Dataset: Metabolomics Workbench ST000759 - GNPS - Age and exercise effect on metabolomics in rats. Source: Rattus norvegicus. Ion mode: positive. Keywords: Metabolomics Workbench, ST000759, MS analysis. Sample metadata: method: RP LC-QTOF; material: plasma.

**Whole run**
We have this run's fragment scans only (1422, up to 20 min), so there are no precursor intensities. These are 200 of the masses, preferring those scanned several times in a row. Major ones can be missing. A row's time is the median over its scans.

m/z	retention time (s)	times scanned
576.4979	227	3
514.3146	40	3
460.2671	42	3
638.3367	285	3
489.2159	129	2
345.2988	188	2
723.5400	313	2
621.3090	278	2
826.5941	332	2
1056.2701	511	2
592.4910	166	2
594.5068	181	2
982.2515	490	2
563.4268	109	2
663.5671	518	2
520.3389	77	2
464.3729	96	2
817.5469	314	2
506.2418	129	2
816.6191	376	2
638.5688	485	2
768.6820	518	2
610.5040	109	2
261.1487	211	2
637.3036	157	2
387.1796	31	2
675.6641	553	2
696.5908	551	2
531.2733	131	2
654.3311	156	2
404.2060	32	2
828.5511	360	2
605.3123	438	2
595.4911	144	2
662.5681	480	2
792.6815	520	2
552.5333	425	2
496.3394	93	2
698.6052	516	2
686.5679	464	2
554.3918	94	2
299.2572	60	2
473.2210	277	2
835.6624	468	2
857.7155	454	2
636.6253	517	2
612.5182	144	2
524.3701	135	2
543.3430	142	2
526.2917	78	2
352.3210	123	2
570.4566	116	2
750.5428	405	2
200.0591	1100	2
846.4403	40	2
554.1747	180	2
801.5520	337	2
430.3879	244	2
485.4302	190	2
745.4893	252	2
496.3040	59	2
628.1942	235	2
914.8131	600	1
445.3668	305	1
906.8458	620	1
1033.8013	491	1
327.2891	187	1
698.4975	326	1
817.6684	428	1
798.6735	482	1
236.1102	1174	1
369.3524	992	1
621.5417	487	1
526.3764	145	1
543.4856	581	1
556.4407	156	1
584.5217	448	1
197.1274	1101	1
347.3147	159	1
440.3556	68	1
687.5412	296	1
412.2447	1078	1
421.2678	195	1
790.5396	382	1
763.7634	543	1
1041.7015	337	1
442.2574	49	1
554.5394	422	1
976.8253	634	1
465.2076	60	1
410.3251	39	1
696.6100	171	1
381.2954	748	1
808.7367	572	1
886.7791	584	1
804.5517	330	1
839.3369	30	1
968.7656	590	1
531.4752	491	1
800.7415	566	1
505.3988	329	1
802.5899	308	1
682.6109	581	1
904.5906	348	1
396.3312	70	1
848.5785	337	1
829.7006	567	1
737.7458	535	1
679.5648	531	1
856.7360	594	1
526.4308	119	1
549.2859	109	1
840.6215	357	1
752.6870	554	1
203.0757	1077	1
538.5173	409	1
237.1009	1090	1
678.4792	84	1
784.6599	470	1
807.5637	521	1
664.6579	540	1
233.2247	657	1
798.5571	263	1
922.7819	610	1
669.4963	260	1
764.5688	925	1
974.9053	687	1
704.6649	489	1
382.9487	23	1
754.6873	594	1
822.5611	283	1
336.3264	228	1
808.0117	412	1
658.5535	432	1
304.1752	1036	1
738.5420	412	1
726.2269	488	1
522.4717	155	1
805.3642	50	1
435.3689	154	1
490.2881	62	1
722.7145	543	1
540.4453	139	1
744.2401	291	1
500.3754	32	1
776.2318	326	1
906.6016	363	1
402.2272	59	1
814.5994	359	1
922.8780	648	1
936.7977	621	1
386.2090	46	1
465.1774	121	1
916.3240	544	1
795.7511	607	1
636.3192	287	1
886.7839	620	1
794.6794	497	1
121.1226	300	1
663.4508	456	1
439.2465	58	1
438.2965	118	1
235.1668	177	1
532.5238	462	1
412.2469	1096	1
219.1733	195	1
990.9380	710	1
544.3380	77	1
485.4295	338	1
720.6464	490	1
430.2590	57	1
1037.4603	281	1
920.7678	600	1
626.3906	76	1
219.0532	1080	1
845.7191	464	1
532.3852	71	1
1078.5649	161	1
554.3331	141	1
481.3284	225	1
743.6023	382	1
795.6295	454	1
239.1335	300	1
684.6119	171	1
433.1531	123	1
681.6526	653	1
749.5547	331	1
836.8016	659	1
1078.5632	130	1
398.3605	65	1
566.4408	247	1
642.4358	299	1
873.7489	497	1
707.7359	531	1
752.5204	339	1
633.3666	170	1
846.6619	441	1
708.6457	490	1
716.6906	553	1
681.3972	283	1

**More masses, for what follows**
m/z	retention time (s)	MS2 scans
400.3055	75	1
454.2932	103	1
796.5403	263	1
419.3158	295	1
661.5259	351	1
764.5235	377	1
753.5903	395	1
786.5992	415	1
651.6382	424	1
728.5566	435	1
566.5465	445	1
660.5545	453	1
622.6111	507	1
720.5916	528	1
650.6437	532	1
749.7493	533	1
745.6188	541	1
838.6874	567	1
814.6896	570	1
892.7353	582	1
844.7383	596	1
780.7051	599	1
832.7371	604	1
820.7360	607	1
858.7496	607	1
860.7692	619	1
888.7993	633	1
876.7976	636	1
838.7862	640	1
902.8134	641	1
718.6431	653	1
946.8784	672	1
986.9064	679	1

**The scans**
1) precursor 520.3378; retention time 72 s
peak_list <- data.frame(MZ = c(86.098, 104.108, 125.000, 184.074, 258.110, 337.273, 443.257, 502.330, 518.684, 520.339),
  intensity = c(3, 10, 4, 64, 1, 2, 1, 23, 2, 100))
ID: lysophosphatidylcholine; LPC 18:2; C26H50NO7P; [M+H]+.

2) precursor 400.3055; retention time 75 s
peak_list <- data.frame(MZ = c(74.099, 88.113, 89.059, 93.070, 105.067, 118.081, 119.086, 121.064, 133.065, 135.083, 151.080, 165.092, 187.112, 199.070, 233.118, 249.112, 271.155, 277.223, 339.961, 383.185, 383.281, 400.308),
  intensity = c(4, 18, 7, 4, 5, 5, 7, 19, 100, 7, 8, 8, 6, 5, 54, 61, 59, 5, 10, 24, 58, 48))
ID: Precursor loses NH3 to 383.281. Tentatively Triton X-45(n=4), CC(C)(C)CC(C)(C)c1ccc(OCCOCCOCCOCCO)cc1 (C22H38O5, [M+NH4]+).
Candidates for C22H38O5 [M+NH4]+, with the chance of each:
  Triton X-45(n=4), CC(C)(C)CC(C)(C)c1ccc(OCCOCCOCCOCCO)cc1 0.55
  CCCCCC(C)(C)c1ccc(OCCOCCOCCOCCO)cc1 0.03
  not listed 0.42

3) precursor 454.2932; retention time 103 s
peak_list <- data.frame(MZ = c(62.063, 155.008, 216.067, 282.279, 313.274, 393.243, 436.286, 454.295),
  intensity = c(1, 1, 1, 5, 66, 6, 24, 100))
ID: lysophosphatidylethanolamine; LPE 16:0; C21H44NO7P; [M+H]+.

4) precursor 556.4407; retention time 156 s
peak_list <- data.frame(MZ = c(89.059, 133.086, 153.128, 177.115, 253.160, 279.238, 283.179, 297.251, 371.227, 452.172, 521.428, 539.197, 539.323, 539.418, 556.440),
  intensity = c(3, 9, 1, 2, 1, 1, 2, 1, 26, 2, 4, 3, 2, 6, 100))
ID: Precursor loses NH3 to 539.418. Tentatively Octaethylene glycol monododecyl ether, CCCCCCCCCCCCOCCOCCOCCOCCOCCOCCOCCOCCO or a related isomer (C28H58O9, [M+NH4]+). Class: Organooxygen compounds.

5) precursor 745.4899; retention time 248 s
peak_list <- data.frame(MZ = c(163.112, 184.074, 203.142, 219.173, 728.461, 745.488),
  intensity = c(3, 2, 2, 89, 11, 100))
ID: Tentatively CC(C)(C)c1cc(Cn2c(=O)n(Cc3cc(C(C)(C)C)c(O)c(C(C)(C)C)c3)c(=O)n(Cc3cc(C(C)(C)C)c(O)c(C(C)(C)C)c3)c2=O)ccc1O (C44H61N3O6, [M+NH4]+). Class: Benzene and substituted derivatives.
Candidates for C44H61N3O6 [M+NH4]+, with the chance of each:
  CC(C)(C)c1cc(Cn2c(=O)n(Cc3cc(C(C)(C)C)c(O)c(C(C)(C)C)c3)c(=O)n(Cc3cc(C(C)(C)C)c(O)c(C(C)(C)C)c3)c2=O)ccc1O 0.67
  not listed 0.33

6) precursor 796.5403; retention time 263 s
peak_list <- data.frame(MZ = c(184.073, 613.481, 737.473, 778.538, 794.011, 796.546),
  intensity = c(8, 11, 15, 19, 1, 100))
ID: Precursor loses C3H9N to 737.473. Tentatively the lipid PC 34:2;O (C42H80NO9P, [M+Na]+). Another ion of the same compound would help confirm this.

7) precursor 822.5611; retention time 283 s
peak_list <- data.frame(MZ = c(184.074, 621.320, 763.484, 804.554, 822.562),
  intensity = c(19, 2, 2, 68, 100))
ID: Precursor loses H2O to 804.554. Likely the lipid PC 38:6;O (C46H80NO9P, [M+H]+).

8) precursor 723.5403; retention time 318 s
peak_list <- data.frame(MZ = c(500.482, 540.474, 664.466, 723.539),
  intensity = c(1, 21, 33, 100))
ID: Tentatively the lipid SM 34:2;O2 (C39H77N2O6P, [M+Na]+).

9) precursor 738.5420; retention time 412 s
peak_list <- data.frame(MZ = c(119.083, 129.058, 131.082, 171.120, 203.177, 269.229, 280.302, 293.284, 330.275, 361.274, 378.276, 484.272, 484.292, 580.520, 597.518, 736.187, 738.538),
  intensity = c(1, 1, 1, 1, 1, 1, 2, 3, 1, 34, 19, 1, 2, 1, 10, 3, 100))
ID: C42H76NO7P, [M+H]+: PE O-37:5 or an isomer (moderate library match).

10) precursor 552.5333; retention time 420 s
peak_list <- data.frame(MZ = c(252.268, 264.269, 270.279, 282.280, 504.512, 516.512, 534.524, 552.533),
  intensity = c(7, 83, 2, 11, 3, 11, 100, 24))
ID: The fragments point to ceramide: Cer 18:1;O2/17:0, C35H69NO3, [M+H]+. Double-bond positions are not determined.

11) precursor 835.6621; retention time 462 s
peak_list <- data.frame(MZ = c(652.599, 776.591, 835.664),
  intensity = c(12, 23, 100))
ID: Precursor loses C3H9N to 776.591. Lipid SM 42:2;O2 (C47H93N2O6P, [M+Na]+); chains and positions are not fixed.

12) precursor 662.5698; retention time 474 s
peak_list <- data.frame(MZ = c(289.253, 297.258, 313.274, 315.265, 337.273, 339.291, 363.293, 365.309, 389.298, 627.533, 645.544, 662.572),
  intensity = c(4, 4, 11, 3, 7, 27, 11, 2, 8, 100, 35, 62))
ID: DG 38:4, C41H72O5, [M+NH4]+; diacylglycerol by its class-specific fragments. Sum composition; the individual chains are not resolved.

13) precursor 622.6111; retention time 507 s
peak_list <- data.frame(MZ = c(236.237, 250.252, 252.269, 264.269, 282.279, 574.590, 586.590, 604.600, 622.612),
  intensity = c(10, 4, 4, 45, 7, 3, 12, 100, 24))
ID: Level 3: Cer 18:1;O2/22:0 | C40H79NO3 | [M+H]+.

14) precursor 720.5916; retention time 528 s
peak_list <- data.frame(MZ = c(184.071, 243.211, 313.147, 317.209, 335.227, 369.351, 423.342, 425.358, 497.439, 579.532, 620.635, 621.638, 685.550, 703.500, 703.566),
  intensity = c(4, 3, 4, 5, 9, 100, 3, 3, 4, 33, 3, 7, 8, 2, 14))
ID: Precursor loses NH3 to 703.566. Tentatively CCCCCC(O)C=CC1C(=O)C=CC1CC=CCCCC(=O)OC1CCC2(C)C(=CCC3C2CCC2(C)C(C(C)CCCC(C)C)CCC32)C1 or a related isomer (C47H74O4, [M+NH4]+).
Candidates for C47H74O4 [M+NH4]+, with the chance of each:
  CCCCCC(O)C=CC1C(=O)C=CC1CC=CCCCC(=O)OC1CCC2(C)C(=CCC3C2CCC2(C)C(C(C)CCCC(C)C)CCC32)C1 0.47
  not listed 0.53

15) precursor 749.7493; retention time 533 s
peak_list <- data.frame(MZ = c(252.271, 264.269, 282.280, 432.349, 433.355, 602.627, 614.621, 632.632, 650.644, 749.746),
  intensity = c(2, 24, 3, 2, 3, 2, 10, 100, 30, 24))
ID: Lipid Cer 48:2;O2 (C48H93NO3, [M+NH4]+); chains and positions are not fixed.

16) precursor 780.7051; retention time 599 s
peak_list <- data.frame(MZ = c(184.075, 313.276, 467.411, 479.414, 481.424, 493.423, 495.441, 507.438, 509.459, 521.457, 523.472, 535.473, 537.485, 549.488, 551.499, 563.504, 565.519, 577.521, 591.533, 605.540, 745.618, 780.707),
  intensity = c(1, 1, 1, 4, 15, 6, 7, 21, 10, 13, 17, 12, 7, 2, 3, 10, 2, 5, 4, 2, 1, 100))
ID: Lipid: TG 45:1 (C48H90O6, [M+NH4]+).

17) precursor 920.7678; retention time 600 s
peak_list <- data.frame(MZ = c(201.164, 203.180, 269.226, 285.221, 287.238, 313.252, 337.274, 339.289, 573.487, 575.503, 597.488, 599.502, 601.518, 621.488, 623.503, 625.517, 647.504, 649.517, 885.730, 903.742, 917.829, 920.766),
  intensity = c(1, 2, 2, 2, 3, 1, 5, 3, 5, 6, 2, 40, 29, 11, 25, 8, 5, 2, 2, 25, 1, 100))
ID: [M+NH4]+ of TG 56:8, C59H98O6 (rule-based lipid annotation). Sum composition; the individual chains are not resolved.

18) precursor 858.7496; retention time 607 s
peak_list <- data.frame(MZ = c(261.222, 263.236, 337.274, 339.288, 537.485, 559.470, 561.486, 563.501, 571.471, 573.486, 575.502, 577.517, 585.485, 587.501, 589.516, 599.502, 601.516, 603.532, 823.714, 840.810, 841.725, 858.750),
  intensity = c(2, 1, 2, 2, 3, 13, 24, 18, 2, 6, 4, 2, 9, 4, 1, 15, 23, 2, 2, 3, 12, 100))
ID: Level 3: TG 51:4 | C54H96O6 | [M+NH4]+.

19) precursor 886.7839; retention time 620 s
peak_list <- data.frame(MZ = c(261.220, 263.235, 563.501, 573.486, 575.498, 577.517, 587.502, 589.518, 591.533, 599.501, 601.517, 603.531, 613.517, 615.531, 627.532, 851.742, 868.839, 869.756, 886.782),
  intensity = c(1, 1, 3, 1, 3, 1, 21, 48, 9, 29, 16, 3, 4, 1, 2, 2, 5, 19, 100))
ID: Lipid: TG 53:4 (C56H100O6, [M+NH4]+).

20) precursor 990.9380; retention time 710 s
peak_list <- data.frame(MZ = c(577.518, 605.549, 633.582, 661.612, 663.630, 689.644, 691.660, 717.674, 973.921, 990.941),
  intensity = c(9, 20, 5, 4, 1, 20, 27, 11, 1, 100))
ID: [M+NH4]+ of TG 60:1, C63H120O6 (rule-based lipid annotation).

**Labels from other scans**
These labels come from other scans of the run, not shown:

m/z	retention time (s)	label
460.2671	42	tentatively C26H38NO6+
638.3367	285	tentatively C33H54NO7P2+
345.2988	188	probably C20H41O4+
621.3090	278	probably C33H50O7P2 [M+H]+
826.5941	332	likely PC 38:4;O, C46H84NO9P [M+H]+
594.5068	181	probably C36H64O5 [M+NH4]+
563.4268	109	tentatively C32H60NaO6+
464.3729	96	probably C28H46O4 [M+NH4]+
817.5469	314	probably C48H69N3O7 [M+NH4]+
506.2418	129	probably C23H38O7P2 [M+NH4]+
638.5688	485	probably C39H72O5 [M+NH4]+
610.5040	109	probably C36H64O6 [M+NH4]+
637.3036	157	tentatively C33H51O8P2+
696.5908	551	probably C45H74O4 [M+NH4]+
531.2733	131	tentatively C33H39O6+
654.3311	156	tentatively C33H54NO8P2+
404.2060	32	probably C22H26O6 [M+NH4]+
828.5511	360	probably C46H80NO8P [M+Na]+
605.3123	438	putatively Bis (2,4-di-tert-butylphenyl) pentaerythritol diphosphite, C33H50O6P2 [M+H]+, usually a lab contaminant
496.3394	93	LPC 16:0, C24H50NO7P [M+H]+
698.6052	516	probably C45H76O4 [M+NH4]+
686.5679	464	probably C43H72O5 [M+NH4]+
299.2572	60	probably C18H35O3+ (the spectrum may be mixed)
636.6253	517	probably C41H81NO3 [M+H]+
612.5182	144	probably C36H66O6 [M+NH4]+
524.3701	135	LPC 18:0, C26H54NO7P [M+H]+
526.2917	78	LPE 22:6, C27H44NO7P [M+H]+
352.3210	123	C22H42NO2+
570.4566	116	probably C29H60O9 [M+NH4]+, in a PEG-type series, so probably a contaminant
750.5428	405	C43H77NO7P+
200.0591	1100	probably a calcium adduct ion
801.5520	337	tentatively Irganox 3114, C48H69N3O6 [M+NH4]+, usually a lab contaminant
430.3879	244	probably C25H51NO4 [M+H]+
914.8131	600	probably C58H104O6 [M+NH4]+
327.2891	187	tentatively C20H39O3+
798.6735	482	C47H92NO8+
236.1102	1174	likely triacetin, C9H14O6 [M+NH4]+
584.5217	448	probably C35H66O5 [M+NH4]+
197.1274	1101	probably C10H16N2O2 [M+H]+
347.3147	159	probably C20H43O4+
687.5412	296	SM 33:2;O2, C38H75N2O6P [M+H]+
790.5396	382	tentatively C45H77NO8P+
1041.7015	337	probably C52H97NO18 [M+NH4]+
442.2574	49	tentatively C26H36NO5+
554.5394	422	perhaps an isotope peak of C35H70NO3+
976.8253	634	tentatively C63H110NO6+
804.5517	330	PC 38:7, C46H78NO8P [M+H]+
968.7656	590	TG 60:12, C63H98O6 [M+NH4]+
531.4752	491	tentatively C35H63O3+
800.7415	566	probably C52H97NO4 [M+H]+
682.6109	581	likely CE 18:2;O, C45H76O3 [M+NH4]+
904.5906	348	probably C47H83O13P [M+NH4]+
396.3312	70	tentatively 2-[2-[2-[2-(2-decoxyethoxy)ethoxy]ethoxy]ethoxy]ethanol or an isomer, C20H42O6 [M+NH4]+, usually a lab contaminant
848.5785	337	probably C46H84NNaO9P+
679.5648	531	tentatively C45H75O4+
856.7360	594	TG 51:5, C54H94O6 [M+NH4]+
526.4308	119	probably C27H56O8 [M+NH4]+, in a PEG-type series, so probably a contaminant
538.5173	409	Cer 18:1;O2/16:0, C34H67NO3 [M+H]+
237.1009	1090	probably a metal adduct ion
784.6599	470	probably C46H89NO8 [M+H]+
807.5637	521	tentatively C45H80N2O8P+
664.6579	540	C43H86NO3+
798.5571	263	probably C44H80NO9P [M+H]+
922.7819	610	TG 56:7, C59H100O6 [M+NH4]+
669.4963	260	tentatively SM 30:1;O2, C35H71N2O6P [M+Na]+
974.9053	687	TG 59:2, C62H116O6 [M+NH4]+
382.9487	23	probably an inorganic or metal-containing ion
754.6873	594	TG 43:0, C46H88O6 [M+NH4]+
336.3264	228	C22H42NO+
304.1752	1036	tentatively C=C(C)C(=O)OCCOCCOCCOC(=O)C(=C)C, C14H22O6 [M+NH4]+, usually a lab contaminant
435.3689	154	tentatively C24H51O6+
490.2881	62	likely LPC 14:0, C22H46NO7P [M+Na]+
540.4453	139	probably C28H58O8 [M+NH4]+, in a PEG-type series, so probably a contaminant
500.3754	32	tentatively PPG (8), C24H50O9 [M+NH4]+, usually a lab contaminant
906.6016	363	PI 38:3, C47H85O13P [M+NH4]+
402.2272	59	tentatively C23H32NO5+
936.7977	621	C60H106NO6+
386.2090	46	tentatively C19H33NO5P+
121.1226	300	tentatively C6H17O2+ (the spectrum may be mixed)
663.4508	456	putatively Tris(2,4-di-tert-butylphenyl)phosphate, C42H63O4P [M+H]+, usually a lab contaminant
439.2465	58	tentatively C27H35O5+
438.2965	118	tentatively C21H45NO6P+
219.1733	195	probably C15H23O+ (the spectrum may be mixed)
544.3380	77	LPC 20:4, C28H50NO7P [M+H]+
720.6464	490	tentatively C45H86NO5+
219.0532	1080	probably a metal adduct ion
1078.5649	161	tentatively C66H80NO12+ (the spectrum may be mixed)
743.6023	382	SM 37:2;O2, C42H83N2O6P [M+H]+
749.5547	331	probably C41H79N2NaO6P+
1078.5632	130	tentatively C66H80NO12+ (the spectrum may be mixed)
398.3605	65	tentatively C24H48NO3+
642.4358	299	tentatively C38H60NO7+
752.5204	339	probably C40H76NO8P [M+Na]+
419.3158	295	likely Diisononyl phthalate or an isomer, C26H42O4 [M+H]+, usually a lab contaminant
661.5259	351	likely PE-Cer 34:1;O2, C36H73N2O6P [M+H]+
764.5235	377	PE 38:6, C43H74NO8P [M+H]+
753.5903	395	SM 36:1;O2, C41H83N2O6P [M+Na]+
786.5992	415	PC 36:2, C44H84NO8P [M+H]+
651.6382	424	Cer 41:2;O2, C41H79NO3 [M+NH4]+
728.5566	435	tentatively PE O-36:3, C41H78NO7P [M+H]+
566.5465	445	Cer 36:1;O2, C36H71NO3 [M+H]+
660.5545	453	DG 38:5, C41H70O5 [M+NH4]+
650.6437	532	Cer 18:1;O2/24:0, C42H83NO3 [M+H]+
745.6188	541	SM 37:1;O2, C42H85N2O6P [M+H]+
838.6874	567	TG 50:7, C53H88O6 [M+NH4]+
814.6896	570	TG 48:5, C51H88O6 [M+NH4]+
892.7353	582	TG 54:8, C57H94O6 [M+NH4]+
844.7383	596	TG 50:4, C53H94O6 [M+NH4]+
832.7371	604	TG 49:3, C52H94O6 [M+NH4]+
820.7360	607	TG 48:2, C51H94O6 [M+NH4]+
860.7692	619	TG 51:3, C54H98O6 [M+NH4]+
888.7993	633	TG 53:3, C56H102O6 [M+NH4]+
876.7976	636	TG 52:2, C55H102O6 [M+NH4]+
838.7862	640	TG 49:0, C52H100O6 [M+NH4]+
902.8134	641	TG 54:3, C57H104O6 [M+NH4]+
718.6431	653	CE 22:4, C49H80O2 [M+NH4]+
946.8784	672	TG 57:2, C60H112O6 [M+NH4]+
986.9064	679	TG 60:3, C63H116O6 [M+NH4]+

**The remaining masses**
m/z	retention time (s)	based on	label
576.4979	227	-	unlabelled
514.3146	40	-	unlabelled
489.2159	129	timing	probably [M+H]+ of the molecule that gives 506.2418 (C23H38O7P2)
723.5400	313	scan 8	tentatively SM 34:2;O2, C39H77N2O6P [M+Na]+
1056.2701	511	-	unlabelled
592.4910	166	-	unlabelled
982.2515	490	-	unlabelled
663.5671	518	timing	probably [M+H-H2O]+ of the molecule that gives 698.6052 (C45H76O4)
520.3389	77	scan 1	LPC 18:2, C26H50NO7P [M+H]+
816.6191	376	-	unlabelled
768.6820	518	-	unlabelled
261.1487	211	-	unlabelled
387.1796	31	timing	probably [M+H]+ of the molecule that gives 404.2060 (C22H26O6)
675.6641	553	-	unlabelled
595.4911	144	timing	probably [M+H]+ of the molecule that gives 612.5182 (C36H66O6)
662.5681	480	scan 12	DG 38:4, C41H72O5 [M+NH4]+
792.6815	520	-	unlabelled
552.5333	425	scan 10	Cer 18:1;O2/17:0, C35H69NO3 [M+H]+
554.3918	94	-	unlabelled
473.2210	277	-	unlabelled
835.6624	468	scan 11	SM 42:2;O2, C47H93N2O6P [M+Na]+
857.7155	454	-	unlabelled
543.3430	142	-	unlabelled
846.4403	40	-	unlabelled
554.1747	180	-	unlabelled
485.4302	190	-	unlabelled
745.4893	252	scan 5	tentatively CC(C)(C)c1cc(Cn2c(=O)n(Cc3cc(C(C)(C)C)c(O)c(C(C)(C)C)c3)c(=O)n(Cc3cc(C(C)(C)C)c(O)c(C(C)(C)C)c3)c2=O)ccc1O, C44H61N3O6 [M+NH4]+, usually a lab contaminant
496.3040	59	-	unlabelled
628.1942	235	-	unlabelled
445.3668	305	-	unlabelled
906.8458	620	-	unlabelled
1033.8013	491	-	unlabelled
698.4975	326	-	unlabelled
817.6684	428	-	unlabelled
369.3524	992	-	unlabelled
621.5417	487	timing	probably [M+H]+ of the molecule that gives 638.5688 (C39H72O5)
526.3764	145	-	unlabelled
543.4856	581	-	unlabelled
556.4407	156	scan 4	tentatively Octaethylene glycol monododecyl ether or an isomer, C28H58O9 [M+NH4]+, usually a lab contaminant
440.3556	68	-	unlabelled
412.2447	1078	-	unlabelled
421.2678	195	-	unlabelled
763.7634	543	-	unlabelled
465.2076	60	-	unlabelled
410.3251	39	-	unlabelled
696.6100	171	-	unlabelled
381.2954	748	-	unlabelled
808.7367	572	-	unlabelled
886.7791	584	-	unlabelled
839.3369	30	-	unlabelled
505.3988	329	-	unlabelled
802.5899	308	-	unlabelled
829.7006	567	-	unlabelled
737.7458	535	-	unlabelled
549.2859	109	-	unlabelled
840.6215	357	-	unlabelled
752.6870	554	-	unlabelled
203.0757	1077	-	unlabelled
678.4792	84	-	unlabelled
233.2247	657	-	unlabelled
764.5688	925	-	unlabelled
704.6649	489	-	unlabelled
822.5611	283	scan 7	likely PC 38:6;O, C46H80NO9P [M+H]+
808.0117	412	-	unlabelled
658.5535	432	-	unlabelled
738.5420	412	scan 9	tentatively PE O-37:5 or an isomer, C42H76NO7P [M+H]+
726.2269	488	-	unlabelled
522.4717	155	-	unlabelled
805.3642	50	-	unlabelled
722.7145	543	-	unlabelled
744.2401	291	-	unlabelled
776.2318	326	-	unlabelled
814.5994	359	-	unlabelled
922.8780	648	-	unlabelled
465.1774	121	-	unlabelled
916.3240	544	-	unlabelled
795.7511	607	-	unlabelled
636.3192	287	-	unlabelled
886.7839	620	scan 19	TG 53:4, C56H100O6 [M+NH4]+
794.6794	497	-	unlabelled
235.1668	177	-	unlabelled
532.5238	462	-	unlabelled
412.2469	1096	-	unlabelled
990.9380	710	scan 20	TG 60:1, C63H120O6 [M+NH4]+
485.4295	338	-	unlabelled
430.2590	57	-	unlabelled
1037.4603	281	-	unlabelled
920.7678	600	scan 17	TG 56:8, C59H98O6 [M+NH4]+
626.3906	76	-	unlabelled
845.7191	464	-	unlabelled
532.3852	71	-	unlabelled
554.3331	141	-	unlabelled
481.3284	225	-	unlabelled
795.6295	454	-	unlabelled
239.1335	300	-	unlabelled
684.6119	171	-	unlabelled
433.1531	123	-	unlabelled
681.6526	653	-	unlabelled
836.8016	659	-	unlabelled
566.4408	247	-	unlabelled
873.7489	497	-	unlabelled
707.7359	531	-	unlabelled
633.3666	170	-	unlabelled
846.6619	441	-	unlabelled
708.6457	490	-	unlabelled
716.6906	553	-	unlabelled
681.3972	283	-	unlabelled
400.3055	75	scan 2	tentatively Triton X-45(n=4), C22H38O5 [M+NH4]+, usually a lab contaminant
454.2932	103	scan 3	LPE 16:0, C21H44NO7P [M+H]+
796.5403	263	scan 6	tentatively PC 34:2;O, C42H80NO9P [M+Na]+
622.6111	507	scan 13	Cer 18:1;O2/22:0, C40H79NO3 [M+H]+
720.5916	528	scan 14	tentatively CCCCCC(O)C=CC1C(=O)C=CC1CC=CCCCC(=O)OC1CCC2(C)C(=CCC3C2CCC2(C)C(C(C)CCCC(C)C)CCC32)C1 or an isomer, C47H74O4 [M+NH4]+
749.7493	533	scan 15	Cer 48:2;O2, C48H93NO3 [M+NH4]+
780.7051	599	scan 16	TG 45:1, C48H90O6 [M+NH4]+
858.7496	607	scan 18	TG 51:4, C54H96O6 [M+NH4]+

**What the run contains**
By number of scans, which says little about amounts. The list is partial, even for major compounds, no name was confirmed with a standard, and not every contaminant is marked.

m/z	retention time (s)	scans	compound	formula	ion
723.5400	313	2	tentatively SM 34:2;O2	C39H77N2O6P	[M+Na]+
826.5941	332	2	likely PC 38:4;O	C46H84NO9P	[M+H]+
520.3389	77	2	LPC 18:2	C26H50NO7P	[M+H]+
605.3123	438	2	putatively Bis (2,4-di-tert-butylphenyl) pentaerythritol diphosphite, usually a lab contaminant	C33H50O6P2	[M+H]+
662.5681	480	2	DG 38:4	C41H72O5	[M+NH4]+
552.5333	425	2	Cer 18:1;O2/17:0	C35H69NO3	[M+H]+
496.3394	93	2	LPC 16:0	C24H50NO7P	[M+H]+
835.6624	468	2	SM 42:2;O2	C47H93N2O6P	[M+Na]+
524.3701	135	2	LPC 18:0	C26H54NO7P	[M+H]+
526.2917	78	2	LPE 22:6	C27H44NO7P	[M+H]+
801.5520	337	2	tentatively Irganox 3114, usually a lab contaminant	C48H69N3O6	[M+NH4]+
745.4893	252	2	tentatively CC(C)(C)c1cc(Cn2c(=O)n(Cc3cc(C(C)(C)C)c(O)c(C(C)(C)C)c3)c(=O)n(Cc3cc(C(C)(C)C)c(O)c(C(C)(C)C)c3)c2=O)ccc1O, usually a lab contaminant	C44H61N3O6	[M+NH4]+
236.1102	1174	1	likely triacetin	C9H14O6	[M+NH4]+
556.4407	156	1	tentatively Octaethylene glycol monododecyl ether or an isomer, usually a lab contaminant	C28H58O9	[M+NH4]+
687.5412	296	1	SM 33:2;O2	C38H75N2O6P	[M+H]+
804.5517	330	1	PC 38:7	C46H78NO8P	[M+H]+
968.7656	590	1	TG 60:12	C63H98O6	[M+NH4]+
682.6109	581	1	likely CE 18:2;O	C45H76O3	[M+NH4]+
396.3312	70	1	tentatively 2-[2-[2-[2-(2-decoxyethoxy)ethoxy]ethoxy]ethoxy]ethanol or an isomer, usually a lab contaminant	C20H42O6	[M+NH4]+
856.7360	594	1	TG 51:5	C54H94O6	[M+NH4]+
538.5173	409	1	Cer 18:1;O2/16:0	C34H67NO3	[M+H]+
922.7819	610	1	TG 56:7	C59H100O6	[M+NH4]+
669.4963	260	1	tentatively SM 30:1;O2	C35H71N2O6P	[M+Na]+
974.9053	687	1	TG 59:2	C62H116O6	[M+NH4]+
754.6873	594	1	TG 43:0	C46H88O6	[M+NH4]+
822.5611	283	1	likely PC 38:6;O	C46H80NO9P	[M+H]+
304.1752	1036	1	tentatively C=C(C)C(=O)OCCOCCOCCOC(=O)C(=C)C, usually a lab contaminant	C14H22O6	[M+NH4]+
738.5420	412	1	tentatively PE O-37:5 or an isomer	C42H76NO7P	[M+H]+
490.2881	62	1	likely LPC 14:0	C22H46NO7P	[M+Na]+
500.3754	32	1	tentatively PPG (8), usually a lab contaminant	C24H50O9	[M+NH4]+
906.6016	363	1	PI 38:3	C47H85O13P	[M+NH4]+
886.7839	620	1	TG 53:4	C56H100O6	[M+NH4]+
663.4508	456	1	putatively Tris(2,4-di-tert-butylphenyl)phosphate, usually a lab contaminant	C42H63O4P	[M+H]+
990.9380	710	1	TG 60:1	C63H120O6	[M+NH4]+
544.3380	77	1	LPC 20:4	C28H50NO7P	[M+H]+
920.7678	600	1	TG 56:8	C59H98O6	[M+NH4]+
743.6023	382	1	SM 37:2;O2	C42H83N2O6P	[M+H]+
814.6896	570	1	TG 48:5	C51H88O6	[M+NH4]+
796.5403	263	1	tentatively PC 34:2;O	C42H80NO9P	[M+Na]+
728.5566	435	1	tentatively PE O-36:3	C41H78NO7P	[M+H]+
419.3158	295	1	likely Diisononyl phthalate or an isomer, usually a lab contaminant	C26H42O4	[M+H]+
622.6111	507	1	Cer 18:1;O2/22:0	C40H79NO3	[M+H]+
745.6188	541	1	SM 37:1;O2	C42H85N2O6P	[M+H]+
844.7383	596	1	TG 50:4	C53H94O6	[M+NH4]+
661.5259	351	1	likely PE-Cer 34:1;O2	C36H73N2O6P	[M+H]+
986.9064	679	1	TG 60:3	C63H116O6	[M+NH4]+
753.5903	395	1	SM 36:1;O2	C41H83N2O6P	[M+Na]+
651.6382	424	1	Cer 41:2;O2	C41H79NO3	[M+NH4]+
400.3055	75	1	tentatively Triton X-45(n=4), usually a lab contaminant	C22H38O5	[M+NH4]+
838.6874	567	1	TG 50:7	C53H88O6	[M+NH4]+
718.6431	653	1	CE 22:4	C49H80O2	[M+NH4]+
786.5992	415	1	PC 36:2	C44H84NO8P	[M+H]+
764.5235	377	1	PE 38:6	C43H74NO8P	[M+H]+
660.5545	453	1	DG 38:5	C41H70O5	[M+NH4]+
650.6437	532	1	Cer 18:1;O2/24:0	C42H83NO3	[M+H]+
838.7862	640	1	TG 49:0	C52H100O6	[M+NH4]+
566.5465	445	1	Cer 36:1;O2	C36H71NO3	[M+H]+
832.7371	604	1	TG 49:3	C52H94O6	[M+NH4]+
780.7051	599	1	TG 45:1	C48H90O6	[M+NH4]+
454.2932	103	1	LPE 16:0	C21H44NO7P	[M+H]+
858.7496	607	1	TG 51:4	C54H96O6	[M+NH4]+
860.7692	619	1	TG 51:3	C54H98O6	[M+NH4]+
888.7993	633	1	TG 53:3	C56H102O6	[M+NH4]+
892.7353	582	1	TG 54:8	C57H94O6	[M+NH4]+
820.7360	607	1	TG 48:2	C51H94O6	[M+NH4]+
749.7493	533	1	Cer 48:2;O2	C48H93NO3	[M+NH4]+
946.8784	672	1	TG 57:2	C60H112O6	[M+NH4]+
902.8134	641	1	TG 54:3	C57H104O6	[M+NH4]+
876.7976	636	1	TG 52:2	C55H102O6	[M+NH4]+
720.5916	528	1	tentatively CCCCCC(O)C=CC1C(=O)C=CC1CC=CCCCC(=O)OC1CCC2(C)C(=CCC3C2CCC2(C)C(C(C)CCCC(C)C)CCC32)C1 or an isomer	C47H74O4	[M+NH4]+